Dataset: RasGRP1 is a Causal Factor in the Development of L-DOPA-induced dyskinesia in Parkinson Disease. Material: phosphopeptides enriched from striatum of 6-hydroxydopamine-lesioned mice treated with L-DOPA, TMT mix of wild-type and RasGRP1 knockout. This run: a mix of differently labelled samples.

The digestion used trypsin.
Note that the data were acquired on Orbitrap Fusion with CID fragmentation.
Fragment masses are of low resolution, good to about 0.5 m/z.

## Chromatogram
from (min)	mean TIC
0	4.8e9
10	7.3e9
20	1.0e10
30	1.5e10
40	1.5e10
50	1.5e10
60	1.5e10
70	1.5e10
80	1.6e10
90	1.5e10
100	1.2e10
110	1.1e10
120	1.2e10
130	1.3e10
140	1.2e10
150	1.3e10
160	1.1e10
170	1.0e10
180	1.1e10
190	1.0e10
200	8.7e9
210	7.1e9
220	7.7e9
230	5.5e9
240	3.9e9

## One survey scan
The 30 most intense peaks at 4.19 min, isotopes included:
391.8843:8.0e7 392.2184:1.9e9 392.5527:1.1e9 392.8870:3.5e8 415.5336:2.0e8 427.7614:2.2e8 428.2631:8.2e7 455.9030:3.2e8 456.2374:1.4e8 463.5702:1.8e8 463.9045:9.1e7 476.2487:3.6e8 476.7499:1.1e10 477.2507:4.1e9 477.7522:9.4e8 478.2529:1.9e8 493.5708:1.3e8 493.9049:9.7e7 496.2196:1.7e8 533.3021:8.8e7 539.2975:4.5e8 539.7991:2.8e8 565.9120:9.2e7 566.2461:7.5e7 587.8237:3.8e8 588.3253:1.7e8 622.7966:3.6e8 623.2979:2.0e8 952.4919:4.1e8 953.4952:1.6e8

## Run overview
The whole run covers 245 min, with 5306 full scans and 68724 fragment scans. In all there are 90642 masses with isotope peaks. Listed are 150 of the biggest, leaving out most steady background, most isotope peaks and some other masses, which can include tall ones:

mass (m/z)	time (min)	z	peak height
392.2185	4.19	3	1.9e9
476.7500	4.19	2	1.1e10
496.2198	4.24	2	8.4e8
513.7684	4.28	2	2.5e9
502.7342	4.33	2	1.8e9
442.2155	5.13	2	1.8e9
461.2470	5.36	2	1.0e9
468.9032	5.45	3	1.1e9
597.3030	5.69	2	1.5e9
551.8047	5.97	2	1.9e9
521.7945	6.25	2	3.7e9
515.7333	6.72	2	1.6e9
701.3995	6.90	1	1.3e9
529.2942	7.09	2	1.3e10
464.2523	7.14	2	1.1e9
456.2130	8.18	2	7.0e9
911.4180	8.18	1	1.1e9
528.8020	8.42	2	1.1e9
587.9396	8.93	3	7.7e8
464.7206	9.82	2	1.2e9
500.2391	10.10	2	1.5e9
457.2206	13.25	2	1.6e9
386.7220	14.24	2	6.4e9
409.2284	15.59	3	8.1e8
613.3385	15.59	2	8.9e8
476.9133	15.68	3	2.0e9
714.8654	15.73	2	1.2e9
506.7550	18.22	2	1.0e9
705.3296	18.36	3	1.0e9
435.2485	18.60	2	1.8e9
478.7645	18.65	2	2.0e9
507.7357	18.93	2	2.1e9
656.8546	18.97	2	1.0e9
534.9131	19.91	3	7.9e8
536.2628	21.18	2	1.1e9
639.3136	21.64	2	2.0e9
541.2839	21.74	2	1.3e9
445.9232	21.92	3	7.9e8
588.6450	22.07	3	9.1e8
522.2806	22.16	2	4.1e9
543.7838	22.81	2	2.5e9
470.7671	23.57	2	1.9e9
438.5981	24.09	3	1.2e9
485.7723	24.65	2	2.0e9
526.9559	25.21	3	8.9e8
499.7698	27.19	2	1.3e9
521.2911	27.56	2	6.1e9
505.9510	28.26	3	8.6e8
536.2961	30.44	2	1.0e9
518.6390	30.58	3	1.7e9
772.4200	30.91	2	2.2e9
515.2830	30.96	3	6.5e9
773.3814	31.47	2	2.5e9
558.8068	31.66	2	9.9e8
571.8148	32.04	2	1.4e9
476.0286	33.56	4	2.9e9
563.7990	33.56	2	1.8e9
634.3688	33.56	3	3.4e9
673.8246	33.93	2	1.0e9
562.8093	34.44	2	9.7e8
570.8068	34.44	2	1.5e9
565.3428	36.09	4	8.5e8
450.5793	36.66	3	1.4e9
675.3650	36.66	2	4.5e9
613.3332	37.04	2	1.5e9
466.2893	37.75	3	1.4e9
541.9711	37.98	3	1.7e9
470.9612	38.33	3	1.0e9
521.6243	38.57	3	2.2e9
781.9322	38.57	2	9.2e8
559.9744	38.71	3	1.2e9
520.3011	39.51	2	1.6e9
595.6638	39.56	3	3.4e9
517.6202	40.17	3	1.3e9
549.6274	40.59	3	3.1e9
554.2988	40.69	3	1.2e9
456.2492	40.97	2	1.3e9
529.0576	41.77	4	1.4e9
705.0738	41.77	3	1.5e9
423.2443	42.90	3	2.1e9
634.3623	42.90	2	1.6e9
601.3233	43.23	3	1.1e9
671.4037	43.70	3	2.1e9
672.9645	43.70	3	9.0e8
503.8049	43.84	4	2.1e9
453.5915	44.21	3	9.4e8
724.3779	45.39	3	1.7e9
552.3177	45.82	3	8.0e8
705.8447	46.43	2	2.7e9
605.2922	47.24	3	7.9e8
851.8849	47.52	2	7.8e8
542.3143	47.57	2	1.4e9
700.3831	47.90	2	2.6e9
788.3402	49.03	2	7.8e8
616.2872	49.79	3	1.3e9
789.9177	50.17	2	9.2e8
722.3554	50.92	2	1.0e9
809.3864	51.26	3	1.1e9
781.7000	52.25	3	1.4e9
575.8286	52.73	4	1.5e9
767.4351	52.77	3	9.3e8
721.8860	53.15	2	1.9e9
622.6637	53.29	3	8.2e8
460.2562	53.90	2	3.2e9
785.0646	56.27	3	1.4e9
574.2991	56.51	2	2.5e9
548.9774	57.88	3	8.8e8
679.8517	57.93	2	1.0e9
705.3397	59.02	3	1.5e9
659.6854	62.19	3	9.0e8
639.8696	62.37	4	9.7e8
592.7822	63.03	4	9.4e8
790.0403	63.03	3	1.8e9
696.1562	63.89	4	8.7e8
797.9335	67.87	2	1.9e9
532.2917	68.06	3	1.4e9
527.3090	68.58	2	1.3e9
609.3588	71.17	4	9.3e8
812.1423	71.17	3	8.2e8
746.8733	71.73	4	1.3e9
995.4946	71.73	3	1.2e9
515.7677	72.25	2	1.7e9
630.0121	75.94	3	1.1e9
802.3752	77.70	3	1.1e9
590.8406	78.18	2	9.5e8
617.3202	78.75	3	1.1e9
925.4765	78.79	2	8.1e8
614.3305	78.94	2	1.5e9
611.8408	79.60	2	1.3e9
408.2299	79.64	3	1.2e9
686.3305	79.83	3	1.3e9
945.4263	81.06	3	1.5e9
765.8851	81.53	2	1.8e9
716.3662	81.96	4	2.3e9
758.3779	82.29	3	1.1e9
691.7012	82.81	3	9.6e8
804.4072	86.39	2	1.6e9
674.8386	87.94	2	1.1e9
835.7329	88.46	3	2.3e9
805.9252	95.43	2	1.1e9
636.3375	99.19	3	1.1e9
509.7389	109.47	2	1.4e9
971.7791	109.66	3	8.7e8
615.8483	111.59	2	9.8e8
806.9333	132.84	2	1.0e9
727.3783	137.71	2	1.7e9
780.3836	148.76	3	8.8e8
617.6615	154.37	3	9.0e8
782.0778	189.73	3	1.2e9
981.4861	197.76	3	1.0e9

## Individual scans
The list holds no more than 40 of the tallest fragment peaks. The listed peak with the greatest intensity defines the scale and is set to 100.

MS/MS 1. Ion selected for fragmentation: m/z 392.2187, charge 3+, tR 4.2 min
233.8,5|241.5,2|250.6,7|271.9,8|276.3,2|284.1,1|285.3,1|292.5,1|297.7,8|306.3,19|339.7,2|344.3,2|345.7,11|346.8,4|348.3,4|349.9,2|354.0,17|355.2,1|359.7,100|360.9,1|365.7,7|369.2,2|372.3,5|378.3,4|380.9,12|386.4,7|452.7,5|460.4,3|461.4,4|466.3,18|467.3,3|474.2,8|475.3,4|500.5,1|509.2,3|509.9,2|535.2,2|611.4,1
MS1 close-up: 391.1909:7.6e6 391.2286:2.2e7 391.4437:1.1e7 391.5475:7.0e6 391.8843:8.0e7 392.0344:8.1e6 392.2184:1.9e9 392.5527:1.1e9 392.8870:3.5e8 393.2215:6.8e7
Possible identities:
1) [TMT6plex]-RRS[Phospho]PPPR, confident, 99%
Source protein: Serine/arginine-rich splicing factor 3 (Srsf3, P84104)
Fragment assignments: 233.8: y4 2+ | 271.9: b2 2+ | 306.3: b3-H3PO4 2+ | 359.7: p-H3PO4 3+ | 466.3: y4 | 467.3: y4 isotope

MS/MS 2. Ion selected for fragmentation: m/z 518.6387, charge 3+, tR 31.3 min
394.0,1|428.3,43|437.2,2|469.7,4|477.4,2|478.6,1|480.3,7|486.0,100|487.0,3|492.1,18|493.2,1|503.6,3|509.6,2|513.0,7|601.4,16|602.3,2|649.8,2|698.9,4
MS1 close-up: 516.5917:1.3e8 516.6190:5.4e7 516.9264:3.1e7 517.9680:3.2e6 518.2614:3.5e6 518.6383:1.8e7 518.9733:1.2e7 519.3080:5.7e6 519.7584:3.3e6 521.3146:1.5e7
Possible identities:
1) [TMT6plex]-AQK[TMT6plex]S[Phospho]PQK[TMT6plex], likely, 80%
2) none of these, unlikely, 20%
Source protein: Band 4.1-like protein 1 (Epb41l1, Q9Z2H5), if the peptide is right
Fragment assignments: 428.3: b4-H3PO4 2+ | 486.0: p-H3PO4 3+ | 601.4: y3 | 602.3: y3 isotope

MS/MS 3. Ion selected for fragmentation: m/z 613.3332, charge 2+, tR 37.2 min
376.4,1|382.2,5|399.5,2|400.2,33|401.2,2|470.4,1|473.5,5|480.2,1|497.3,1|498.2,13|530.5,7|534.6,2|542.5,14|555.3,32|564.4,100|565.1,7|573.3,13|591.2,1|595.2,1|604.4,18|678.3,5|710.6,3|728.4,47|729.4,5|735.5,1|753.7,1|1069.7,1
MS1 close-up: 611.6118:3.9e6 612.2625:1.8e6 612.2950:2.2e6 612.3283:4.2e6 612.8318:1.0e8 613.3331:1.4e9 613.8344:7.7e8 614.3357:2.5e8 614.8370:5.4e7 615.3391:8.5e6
Possible identities:
1) [TMT6plex]-TS[Phospho]PTGPK[TMT6plex], probable, 95%
Source protein: Microtubule-associated protein RP/EB family member 3 (Mapre3, Q6PER3)
Fragment assignments: 376.4: y1 | 400.2: b2-H3PO4 | 401.2: b2-H3PO4 isotope | 473.5: y2 | 497.3: b3-H3PO4 | 498.2: b2 | 530.5: y3 | 564.4: p-H3PO4 2+ | 604.4: p-H2O 2+ | 678.3: b4-H2O | 710.6: y5-H2O | 728.4: y5 | 729.4: y5 isotope

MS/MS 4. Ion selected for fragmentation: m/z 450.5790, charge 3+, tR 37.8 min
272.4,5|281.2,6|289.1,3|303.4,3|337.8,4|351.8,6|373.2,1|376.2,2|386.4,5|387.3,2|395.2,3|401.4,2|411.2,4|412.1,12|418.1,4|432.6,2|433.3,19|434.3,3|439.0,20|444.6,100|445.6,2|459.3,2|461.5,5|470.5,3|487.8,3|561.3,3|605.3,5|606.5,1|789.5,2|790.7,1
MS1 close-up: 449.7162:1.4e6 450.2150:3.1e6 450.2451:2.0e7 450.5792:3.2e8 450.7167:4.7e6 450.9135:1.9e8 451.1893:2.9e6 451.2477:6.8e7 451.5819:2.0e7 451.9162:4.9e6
Possible identities:
1) [TMT6plex]-T[Phospho]PPPSQGK[TMT6plex], confident, 99%
Source protein: Myelin basic protein (Mbp, P04370)
Fragment assignments: 281.2: y3 2+ | 351.8: b4 2+ | 376.2: y1 | 386.4: b5-H2O 2+ | 395.2: b5 2+ | 411.2: b1 | 433.3: y2 | 434.3: y2 isotope | 439.0: b7-H3PO4 2+ | 444.6: p-H2O 3+ | 470.5: y7 2+ | 487.8: b7 2+ | 561.3: y3 | 605.3: b3 | 606.5: b3 isotope | 789.5: b5 | 790.7: b5 isotope

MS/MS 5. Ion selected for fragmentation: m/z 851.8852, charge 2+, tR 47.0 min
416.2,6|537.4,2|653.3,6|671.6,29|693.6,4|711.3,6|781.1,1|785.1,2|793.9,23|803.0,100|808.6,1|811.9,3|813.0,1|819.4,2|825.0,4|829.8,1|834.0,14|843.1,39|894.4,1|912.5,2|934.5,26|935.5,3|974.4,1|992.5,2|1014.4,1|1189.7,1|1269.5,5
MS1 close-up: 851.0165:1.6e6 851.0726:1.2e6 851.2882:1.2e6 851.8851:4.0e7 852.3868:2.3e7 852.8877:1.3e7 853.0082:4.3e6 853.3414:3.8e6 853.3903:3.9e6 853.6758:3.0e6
Possible identities:
1) [TMT6plex]-SGYSSPGS[Phospho]PGTPGSR, probable, 85%
2) none of these, unlikely, 15%
Source protein: Microtubule-associated protein tau (Mapt, P10637)
Fragment assignments: 416.2: y4 | 537.4: b3 | 653.3: y7-H2O | 671.6: y7 | 693.6: b5-H2O | 711.3: b5 | 803.0: p-H3PO4 2+ | 843.1: p-H2O 2+ | 894.4: y10-H3PO4 | 934.5: b8-H3PO4 | 935.5: b8-H3PO4 isotope | 992.5: y10 | 1014.4: b8-H2O | 1189.7: b11-H3PO4 | 1269.5: b11-H2O

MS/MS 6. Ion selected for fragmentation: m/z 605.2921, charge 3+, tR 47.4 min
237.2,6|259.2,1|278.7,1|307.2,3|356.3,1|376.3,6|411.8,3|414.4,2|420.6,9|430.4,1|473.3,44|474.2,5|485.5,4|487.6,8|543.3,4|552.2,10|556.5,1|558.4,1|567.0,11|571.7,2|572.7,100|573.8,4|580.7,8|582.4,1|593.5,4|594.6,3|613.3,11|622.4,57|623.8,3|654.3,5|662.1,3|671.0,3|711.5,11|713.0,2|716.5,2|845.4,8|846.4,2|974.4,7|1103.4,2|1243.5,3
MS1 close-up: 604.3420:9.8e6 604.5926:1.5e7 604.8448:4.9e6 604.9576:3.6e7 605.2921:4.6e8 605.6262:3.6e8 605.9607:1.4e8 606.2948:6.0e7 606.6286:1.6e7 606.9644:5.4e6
Possible identities:
1) [TMT6plex]-AEGAGTEEEGT[Phospho]PK[TMT6plex], confident, 99%
Source protein: Brain acid soluble protein 1 (Basp1, Q91XV3)
Fragment assignments: 237.2: y2 2+ | 307.2: y4-H3PO4 2+ | 376.3: y1 | 414.4: b7-H2O 2+ | 420.6: y5 2+ | 473.3: y2 | 474.2: y2 isotope | 485.5: y6 2+ | 543.3: b9-H2O 2+ | 552.2: b9 2+ | 556.5: y3-H3PO4 | 572.7: p-H3PO4 3+ | 580.7: b10 2+ | 613.3: y4-H3PO4 | 622.4: b11-H3PO4 2+ | 654.3: y3 | 671.0: b12-H3PO4 2+ | 716.5: b6 | 845.4: b7 | 846.4: b7 isotope | 974.4: b8 | 1243.5: b11-H3PO4

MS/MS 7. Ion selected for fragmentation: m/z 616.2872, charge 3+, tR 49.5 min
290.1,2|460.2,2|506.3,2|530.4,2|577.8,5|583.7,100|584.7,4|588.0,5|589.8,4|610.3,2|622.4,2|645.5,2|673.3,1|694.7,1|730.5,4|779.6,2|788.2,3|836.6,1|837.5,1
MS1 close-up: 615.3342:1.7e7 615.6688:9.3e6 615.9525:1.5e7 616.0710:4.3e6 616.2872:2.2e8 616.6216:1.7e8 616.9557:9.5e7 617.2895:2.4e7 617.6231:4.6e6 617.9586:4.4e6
Possible identities:
1) [TMT6plex]-DDLK[TMT6plex]EDS[Phospho]SEDR, probable, 95%
Source protein: Brevican core protein (Bcan, Q61361)
Fragment assignments: 290.1: y2 | 460.2: b2 | 583.7: p-H3PO4 3+ | 588.0: b6 2+ | 645.5: y9-H3PO4 2+ | 673.3: y5 | 730.5: b9-H3PO4 2+ | 788.2: y6

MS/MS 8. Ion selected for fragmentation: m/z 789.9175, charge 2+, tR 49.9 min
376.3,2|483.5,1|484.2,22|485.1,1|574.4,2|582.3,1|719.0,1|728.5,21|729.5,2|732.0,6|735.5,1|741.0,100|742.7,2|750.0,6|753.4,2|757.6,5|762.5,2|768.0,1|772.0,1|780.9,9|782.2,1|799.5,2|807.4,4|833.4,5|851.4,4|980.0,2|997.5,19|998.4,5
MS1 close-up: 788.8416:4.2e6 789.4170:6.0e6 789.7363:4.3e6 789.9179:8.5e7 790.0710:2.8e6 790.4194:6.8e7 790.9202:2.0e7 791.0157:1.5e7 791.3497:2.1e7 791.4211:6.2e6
Possible identities:
1) [TMT6plex]-GQS[Phospho]PTAPGPTK[TMT6plex], confident, 99%
Source protein: Microtubule-associated protein 6 (Map6, Q7TSJ2)
Fragment assignments: 376.3: y1 | 484.2: b3-H3PO4 | 485.1: b3-H3PO4 isotope | 574.4: y3 | 582.3: b3 | 728.5: y5 | 729.5: y5 isotope | 741.0: p-H3PO4 2+ | 753.4: b6-H3PO4 | 762.5: b5-H2O | 780.9: p-H2O 2+ | 799.5: y6 | 833.4: b6-H2O | 851.4: b6 | 997.5: y8 | 998.4: y8 isotope

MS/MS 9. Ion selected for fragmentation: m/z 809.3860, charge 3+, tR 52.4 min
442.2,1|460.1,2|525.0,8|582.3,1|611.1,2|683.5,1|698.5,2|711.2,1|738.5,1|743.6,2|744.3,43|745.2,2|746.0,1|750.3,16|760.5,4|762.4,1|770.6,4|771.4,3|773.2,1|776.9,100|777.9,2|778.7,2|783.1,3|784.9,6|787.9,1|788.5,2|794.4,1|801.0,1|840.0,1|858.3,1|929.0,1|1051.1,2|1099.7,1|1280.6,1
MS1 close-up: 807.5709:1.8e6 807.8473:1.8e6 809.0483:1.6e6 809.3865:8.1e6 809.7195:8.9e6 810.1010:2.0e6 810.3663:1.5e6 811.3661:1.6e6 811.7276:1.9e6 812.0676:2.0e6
Possible identities:
1) [TMT6plex]-RVES[Phospho]EES[Phospho]GDEEGK[TMT6plex]K[TMT6plex], probable, 90%
Source protein: Protein phosphatase 1 regulatory subunit 7 (Ppp1r7, Q3UM45)
Fragment assignments: 525.0: y5 2+ | 611.1: y7 2+ | 750.3: y9-H2O 2+ or y9-NH3 2+ | 776.9: p-H3PO4 3+ | 1280.6: b9-H3PO4

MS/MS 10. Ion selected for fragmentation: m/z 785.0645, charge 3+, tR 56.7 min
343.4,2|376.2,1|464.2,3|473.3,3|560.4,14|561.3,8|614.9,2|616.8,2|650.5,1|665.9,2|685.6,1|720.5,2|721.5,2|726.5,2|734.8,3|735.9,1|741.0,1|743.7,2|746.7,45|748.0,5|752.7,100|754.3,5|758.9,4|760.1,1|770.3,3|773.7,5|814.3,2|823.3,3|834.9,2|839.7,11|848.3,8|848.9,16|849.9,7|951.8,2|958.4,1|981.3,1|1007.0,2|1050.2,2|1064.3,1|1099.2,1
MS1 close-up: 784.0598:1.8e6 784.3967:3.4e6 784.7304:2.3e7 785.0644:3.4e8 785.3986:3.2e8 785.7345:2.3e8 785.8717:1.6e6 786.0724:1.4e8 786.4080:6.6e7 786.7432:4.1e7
Possible identities:
1) [TMT6plex]-GEATAERPGEAAVASS[Phospho]PSK[TMT6plex], likely, 75%
2) [TMT6plex]-GEATAERPGEAAVAS[Phospho]SPSK[TMT6plex], unlikely, 10%
3) none of these, unlikely, 15%
The site of the modification is ambiguous.
Source protein: Myristoylated alanine-rich C-kinase substrate (Marcks, P26645)
Fragment assignments, taking the likeliest candidate: 560.4: y3 | 752.7: p-H3PO4 3+ | 814.3: y5 | 839.7: y14-NH3 2+ | 848.3: y14 2+ or b16-H3PO4 2+

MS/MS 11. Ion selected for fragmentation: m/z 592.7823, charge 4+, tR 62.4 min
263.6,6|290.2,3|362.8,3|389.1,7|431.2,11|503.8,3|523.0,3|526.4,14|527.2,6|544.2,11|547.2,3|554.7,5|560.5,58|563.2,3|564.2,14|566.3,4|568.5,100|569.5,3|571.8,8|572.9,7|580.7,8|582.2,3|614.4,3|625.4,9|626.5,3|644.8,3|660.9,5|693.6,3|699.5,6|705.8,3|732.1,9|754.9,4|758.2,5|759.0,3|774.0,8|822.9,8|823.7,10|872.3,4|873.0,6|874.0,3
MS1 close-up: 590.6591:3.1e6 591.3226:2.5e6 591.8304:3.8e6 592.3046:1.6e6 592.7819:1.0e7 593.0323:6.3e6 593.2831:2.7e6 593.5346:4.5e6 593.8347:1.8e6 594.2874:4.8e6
Possible identities:
1) [TMT6plex]-SAK[TMT6plex]DS[Phospho]DDEEEVVHVDR, probable, 95%
Source protein: Syntaxin-1B (Stx1b, P61264)
Fragment assignments: 290.2: y2 | 389.1: y3 | 431.2: b4 2+ | 523.0: b6-H3PO4 2+ | 526.4: y4 | 527.2: y4 isotope | 568.5: p-H3PO4 4+ | 625.4: y5 | 626.5: y5 isotope | 644.8: b8-H3PO4 2+ | 705.8: y12-H3PO4 2+ | 732.1: b15 3+ | 754.9: y12 2+ | 774.0: b10-H3PO4 2+ | 822.9: b10 2+ | 823.7: b11-H3PO4 2+

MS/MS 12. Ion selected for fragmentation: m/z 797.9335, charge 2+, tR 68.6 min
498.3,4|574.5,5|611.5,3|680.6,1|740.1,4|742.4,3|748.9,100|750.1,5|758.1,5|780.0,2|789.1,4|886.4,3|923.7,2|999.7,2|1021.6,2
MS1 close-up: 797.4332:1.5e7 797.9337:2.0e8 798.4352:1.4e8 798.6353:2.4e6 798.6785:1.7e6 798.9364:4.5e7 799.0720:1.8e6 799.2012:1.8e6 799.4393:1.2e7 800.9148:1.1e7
Possible identities:
1) [TMT6plex]-QAS[Phospho]ISGPAPTK[TMT6plex], probable, 85%
2) none of these, unlikely, 15%
Source protein: Synapsin-1 (Syn1, O88935)
Fragment assignments: 498.3: b3-H3PO4 | 574.5: y3 | 611.5: b4-H3PO4 | 742.4: y5 | 748.9: p-H3PO4 2+ | 789.1: p-H2O 2+ | 886.4: y7 | 923.7: b8-H3PO4 | 1021.6: b8

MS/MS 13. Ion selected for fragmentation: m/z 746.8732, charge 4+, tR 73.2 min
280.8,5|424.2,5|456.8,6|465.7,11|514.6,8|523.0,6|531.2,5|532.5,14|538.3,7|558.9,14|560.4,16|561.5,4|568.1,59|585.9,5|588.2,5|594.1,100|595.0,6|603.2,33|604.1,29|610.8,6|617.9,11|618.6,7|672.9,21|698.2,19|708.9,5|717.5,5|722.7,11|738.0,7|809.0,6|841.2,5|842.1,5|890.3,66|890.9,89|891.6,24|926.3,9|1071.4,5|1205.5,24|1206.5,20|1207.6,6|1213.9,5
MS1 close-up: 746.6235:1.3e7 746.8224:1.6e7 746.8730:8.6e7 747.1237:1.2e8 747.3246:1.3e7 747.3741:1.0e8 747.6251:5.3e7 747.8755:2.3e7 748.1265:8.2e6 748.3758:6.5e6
Possible identities:
1) [TMT6plex]-EGDGSATTDAAPATS[Phospho]PK[TMT6plex]AEEPSK[TMT6plex], probable, 85%
2) [TMT6plex]-EGDGSATTDAAPAT[Phospho]SPK[TMT6plex]AEEPSK[TMT6plex], unlikely, 5%
The site of the modification is ambiguous.
Source protein: Neuromodulin (Gap43, P06837)
Fragment assignments, taking the likeliest candidate: 280.8: y3 2+ | 531.2: b3 | 532.5: b9 2+ | 560.4: y3 | 561.5: y3 isotope | 568.1: b10 2+ | 588.2: b4 | 594.1: y12 3+ or b11-H2O 2+ | 603.2: b11 2+ | 617.9: y13 3+ | 672.9: y8 2+ | 722.7: p-H3PO4 4+ | 890.9: y12 2+ | 926.3: y13 2+ | 1071.4: y17-H3PO4 2+ | 1205.5: b11 | 1206.5: b11 isotope

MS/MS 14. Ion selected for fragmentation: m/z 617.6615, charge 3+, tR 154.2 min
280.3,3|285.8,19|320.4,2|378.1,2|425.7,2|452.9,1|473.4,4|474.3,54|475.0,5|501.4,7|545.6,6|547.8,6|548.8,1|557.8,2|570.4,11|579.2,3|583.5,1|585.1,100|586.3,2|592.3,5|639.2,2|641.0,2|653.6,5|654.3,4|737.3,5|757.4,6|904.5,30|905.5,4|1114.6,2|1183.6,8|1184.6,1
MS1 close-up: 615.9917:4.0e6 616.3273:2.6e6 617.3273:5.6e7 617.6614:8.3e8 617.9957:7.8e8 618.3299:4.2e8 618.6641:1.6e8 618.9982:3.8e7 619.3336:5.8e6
Possible identities:
1) [TMT6plex]-ESVPDFPLS[Phospho]PPK[TMT6plex], confident, 99%
Source protein: Stathmin (Stmn1, P54227)
Fragment assignments: 285.8: y3 2+ | 320.4: y4-H3PO4 2+ | 473.4: y2 | 474.3: y6 2+ | 501.4: b7 2+ | 547.8: y7 2+ | 570.4: y3 | 585.1: p-H3PO4 3+ | 592.3: b9-H3PO4 2+ | 737.3: y4 | 757.4: b5 | 904.5: b6 | 905.5: b6 isotope | 1114.6: b8 | 1183.6: b9-H3PO4 | 1184.6: b9-H3PO4 isotope

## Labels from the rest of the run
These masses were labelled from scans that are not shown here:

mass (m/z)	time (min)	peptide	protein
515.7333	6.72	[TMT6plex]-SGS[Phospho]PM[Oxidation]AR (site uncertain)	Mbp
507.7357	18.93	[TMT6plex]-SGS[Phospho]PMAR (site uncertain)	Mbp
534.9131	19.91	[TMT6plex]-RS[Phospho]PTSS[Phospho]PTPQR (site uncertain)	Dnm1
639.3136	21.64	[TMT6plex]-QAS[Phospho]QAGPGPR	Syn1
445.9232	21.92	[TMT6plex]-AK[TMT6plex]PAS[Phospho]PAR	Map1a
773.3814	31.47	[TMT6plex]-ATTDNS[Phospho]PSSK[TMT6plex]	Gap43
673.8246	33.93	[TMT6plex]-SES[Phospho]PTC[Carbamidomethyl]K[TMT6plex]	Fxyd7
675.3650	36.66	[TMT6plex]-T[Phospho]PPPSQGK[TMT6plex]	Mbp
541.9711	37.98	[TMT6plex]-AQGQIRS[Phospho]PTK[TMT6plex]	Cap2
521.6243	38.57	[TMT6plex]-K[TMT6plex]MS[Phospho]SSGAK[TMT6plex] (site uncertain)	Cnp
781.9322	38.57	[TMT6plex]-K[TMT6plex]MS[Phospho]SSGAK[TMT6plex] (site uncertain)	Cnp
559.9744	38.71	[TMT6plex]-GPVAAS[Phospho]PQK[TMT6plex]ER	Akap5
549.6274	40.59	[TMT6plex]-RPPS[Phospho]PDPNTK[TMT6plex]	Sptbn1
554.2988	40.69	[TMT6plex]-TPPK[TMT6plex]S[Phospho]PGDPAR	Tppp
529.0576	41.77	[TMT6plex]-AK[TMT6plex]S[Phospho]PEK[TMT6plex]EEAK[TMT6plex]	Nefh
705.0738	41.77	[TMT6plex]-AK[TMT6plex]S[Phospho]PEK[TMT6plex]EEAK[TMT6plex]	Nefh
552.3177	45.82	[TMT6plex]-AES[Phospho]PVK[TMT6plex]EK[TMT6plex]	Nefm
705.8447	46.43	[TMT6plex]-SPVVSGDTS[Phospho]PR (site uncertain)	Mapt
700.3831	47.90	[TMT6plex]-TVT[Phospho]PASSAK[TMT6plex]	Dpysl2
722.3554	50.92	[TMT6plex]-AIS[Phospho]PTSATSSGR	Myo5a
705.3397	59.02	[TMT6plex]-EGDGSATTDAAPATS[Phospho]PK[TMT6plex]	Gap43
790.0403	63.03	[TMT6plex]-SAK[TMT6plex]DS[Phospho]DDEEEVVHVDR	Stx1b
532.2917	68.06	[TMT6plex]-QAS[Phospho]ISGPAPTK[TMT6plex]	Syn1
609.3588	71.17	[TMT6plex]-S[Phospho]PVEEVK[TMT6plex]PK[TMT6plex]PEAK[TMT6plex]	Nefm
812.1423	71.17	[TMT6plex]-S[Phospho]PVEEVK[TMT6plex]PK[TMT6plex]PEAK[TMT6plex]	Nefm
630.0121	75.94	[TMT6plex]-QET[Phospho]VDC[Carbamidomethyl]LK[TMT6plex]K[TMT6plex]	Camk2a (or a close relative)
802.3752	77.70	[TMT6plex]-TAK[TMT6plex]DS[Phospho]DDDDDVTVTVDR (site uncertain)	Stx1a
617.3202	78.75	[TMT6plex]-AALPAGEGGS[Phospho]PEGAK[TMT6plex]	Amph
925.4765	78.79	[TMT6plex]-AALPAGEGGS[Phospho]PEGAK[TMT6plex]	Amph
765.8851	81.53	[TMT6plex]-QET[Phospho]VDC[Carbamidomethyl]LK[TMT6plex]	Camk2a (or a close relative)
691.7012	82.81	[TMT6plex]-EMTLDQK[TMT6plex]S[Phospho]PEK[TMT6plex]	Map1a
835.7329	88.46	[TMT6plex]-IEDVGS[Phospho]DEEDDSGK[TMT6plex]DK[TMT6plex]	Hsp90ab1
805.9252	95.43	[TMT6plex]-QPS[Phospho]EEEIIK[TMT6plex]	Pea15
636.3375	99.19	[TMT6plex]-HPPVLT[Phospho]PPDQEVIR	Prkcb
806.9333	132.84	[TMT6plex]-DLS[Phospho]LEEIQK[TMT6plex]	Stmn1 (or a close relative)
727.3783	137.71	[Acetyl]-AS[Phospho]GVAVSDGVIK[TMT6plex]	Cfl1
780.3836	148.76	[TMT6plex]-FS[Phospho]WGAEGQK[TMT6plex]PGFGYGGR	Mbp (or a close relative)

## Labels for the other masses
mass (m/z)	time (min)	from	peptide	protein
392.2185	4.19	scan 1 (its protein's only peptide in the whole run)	[TMT6plex]-RRS[Phospho]PPPR	Srsf3 (rests on one peptide)
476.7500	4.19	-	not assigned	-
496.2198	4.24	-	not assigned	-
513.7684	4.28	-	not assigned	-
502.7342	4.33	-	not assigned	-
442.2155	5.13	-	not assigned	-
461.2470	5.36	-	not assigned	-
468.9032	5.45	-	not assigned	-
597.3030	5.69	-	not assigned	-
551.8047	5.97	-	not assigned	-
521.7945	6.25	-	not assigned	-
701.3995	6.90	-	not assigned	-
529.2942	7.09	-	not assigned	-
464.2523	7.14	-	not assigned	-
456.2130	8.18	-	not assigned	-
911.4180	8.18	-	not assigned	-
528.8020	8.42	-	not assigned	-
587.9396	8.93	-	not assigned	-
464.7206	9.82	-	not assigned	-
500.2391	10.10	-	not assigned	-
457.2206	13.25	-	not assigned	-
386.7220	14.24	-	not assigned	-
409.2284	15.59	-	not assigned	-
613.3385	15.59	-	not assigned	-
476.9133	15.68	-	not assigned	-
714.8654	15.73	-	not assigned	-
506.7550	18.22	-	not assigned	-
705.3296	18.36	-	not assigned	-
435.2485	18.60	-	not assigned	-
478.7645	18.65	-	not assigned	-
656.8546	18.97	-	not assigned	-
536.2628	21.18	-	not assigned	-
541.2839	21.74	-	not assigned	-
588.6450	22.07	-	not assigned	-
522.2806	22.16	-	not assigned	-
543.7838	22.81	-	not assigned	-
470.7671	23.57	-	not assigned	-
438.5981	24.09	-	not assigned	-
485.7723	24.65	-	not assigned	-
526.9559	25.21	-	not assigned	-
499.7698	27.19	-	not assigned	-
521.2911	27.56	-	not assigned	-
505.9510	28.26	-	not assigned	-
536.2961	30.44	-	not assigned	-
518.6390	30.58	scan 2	[TMT6plex]-AQK[TMT6plex]S[Phospho]PQK[TMT6plex] (uncertain)	Epb41l1, if the peptide is right
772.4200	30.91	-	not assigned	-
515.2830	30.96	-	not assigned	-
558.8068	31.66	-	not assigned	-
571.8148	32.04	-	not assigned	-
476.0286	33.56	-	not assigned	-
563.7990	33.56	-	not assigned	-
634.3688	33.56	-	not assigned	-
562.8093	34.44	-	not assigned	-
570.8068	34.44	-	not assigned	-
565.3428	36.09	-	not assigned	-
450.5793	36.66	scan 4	[TMT6plex]-T[Phospho]PPPSQGK[TMT6plex]	Mbp
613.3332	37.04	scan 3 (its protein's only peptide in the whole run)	[TMT6plex]-TS[Phospho]PTGPK[TMT6plex]	Mapre3 (rests on one peptide)
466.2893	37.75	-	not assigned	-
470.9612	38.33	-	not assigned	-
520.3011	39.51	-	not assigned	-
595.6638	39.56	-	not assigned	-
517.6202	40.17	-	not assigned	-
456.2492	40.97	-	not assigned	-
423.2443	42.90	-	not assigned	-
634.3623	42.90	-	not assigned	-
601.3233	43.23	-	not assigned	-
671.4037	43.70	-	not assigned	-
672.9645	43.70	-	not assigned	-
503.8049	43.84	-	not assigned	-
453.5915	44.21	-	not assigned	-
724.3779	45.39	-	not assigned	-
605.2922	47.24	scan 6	[TMT6plex]-AEGAGTEEEGT[Phospho]PK[TMT6plex]	Basp1
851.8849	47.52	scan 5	[TMT6plex]-SGYSSPGS[Phospho]PGTPGSR	Mapt
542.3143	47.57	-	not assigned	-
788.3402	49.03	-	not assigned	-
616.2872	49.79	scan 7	[TMT6plex]-DDLK[TMT6plex]EDS[Phospho]SEDR	Bcan
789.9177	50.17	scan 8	[TMT6plex]-GQS[Phospho]PTAPGPTK[TMT6plex]	Map6
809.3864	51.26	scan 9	[TMT6plex]-RVES[Phospho]EES[Phospho]GDEEGK[TMT6plex]K[TMT6plex]	Ppp1r7
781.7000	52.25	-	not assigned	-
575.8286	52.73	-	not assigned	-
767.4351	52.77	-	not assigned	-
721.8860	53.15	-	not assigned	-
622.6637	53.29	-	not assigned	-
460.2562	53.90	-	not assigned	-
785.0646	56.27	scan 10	[TMT6plex]-GEATAERPGEAAVASS[Phospho]PSK[TMT6plex] (site uncertain)	Marcks
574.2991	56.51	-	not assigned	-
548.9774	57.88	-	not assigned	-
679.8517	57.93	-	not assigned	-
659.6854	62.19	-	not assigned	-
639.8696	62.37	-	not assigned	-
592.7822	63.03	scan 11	[TMT6plex]-SAK[TMT6plex]DS[Phospho]DDEEEVVHVDR	Stx1b
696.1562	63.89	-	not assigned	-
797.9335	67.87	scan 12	[TMT6plex]-QAS[Phospho]ISGPAPTK[TMT6plex]	Syn1
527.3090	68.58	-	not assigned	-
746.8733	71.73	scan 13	[TMT6plex]-EGDGSATTDAAPATS[Phospho]PK[TMT6plex]AEEPSK[TMT6plex] (site uncertain)	Gap43
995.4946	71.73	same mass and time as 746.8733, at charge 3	[TMT6plex]-EGDGSATTDAAPATS[Phospho]PK[TMT6plex]AEEPSK[TMT6plex] (site uncertain)	Gap43
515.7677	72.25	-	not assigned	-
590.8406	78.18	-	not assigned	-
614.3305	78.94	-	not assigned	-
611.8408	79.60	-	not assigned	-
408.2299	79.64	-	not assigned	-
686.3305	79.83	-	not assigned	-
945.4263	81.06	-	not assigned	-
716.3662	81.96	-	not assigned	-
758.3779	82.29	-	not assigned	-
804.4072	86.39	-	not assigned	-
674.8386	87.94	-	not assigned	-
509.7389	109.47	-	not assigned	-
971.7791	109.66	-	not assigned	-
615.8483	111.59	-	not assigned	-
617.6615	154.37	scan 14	[TMT6plex]-ESVPDFPLS[Phospho]PPK[TMT6plex]	Stmn1
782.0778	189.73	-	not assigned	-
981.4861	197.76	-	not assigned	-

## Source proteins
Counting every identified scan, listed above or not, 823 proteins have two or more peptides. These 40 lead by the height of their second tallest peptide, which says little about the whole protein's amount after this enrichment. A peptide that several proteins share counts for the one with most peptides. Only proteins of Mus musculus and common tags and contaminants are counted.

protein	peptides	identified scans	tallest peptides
Myelin basic protein (Mbp, P04370)	7	109	4.5e9 2.1e9 5.1e8
Synapsin-1 (Syn1, O88935)	17	209	2.0e9 1.9e9 4.5e8
Dihydropyrimidinase-related protein 2 (Dpysl2, A0AAQ4VMY7)	12	129	2.6e9 1.6e9 5.2e8
Neuromodulin (Gap43, P06837)	11	105	2.5e9 1.5e9 1.3e9
Calcium/calmodulin-dependent protein kinase type II subunit alpha (Camk2a, P11798)	8	83	1.8e9 1.1e9 1.1e8
Microtubule-associated protein 1B (Map1b, P14873)	64	500	1.1e9 1.0e9 5.8e8
Protein kinase C gamma type (Prkcg, P63318)	8	104	1.0e9 9.7e8 7.9e7
Stathmin (Stmn1, P54227)	11	224	1.0e9 9.0e8 4.5e8
Neurofilament medium polypeptide (Nefm, P08553)	20	70	9.3e8 8.0e8 5.0e8
Microtubule-associated protein 1A (Map1a, Q9QYR6)	52	438	9.6e8 7.9e8 4.9e8
Microtubule-associated protein tau (Mapt, P10637)	21	209	2.7e9 7.8e8 7.0e8
Myristoylated alanine-rich C-kinase substrate (Marcks, P26645)	9	100	1.4e9 7.7e8 6.8e8
Microtubule-associated protein 2 (Map2, P20357)	42	307	9.1e8 7.0e8 6.9e8
Adenylyl cyclase-associated protein 2 (Cap2, Q9CYT6)	2	28	1.7e9 7.0e8
Brain acid soluble protein 1 (Basp1, Q91XV3)	10	94	7.9e8 6.9e8 4.8e8
Syntaxin-1A (Stx1a, O35526)	4	52	1.1e9 6.7e8 2.8e8
Tubulin polymerization-promoting protein (Tppp, Q7TQD2)	6	60	1.2e9 6.0e8 5.1e8
Calcium/calmodulin-dependent protein kinase type II subunit beta (Camk2b, P28652)	9	75	8.6e8 5.7e8 2.9e8
Spectrin beta chain, non-erythrocytic 1 (Sptbn1, Q62261)	7	65	3.1e9 5.4e8 5.7e7
Band 4.1-like protein 1 (Epb41l1, Q9Z2H5)	24	136	1.7e9 5.2e8 2.9e8
Alpha-adducin (Add1, Q9QYC0)	14	159	5.7e8 5.1e8 3.6e8
A-kinase anchor protein 5 (Akap5, D3YVF0)	12	81	1.2e9 5.1e8 4.8e8
Isoform Beta-II of Protein kinase C beta type (Prkcb, P68404-2)	3	119	1.1e9 4.8e8 3.5e6
Neural cell adhesion molecule 1 (Ncam1, P13595)	10	72	5.8e8 4.6e8 3.5e8
Dynamin-1 (Dnm1, P39053)	3	37	7.9e8 4.6e8 2.1e7
Synaptic vesicle glycoprotein 2A (Sv2a, Q9JIS5)	3	25	2.0e9 4.5e8 3.3e7
SH3-containing GRB2-like protein 3-interacting protein 1 (Sgip1, Q8VD37)	23	193	5.6e8 4.3e8 2.7e8
Ankyrin-2 (Ank2, Q8C8R3)	62	342	4.4e8 4.2e8 2.2e8
Dihydropyrimidinase-related protein 1 (Crmp1, P97427)	7	51	5.0e8 4.1e8 8.4e7
Protein phosphatase 1 regulatory subunit 1B (Ppp1r1b, Q60829)	10	138	4.3e8 3.9e8 1.8e8
Dihydropyrimidinase-related protein 3 (Dpysl3, Q62188)	6	51	5.2e8 3.9e8 2.6e8
2',3'-cyclic-nucleotide 3'-phosphodiesterase (Cnp, P16330)	9	27	9.2e8 3.9e8 1.1e8
Neurofilament heavy polypeptide (Nefh, P19246)	35	106	1.5e9 3.5e8 3.0e8
Isoform 4 of Myelin basic protein (Mbp, P04370-4)	5	44	8.8e8 3.5e8 3.4e8
14-3-3 protein zeta/delta (Ywhaz, P63101)	9	59	3.8e8 3.4e8 5.6e7
Thymosin beta-4 (Tmsb4x, P20065)	3	10	4.4e8 3.3e8 0
Heat shock protein HSP 90-beta (Hsp90ab1, P11499)	6	33	2.3e9 3.2e8 9.8e7
Tyrosine 3-monooxygenase (Th, P24529)	6	18	3.4e8 3.2e8 3.7e7
Rabphilin-3A (Rph3a, P47708)	4	18	3.1e8 3.1e8 1.6e8
FXYD domain-containing ion transport regulator 7 (Fxyd7, P59648)	3	10	1.0e9 3.1e8 0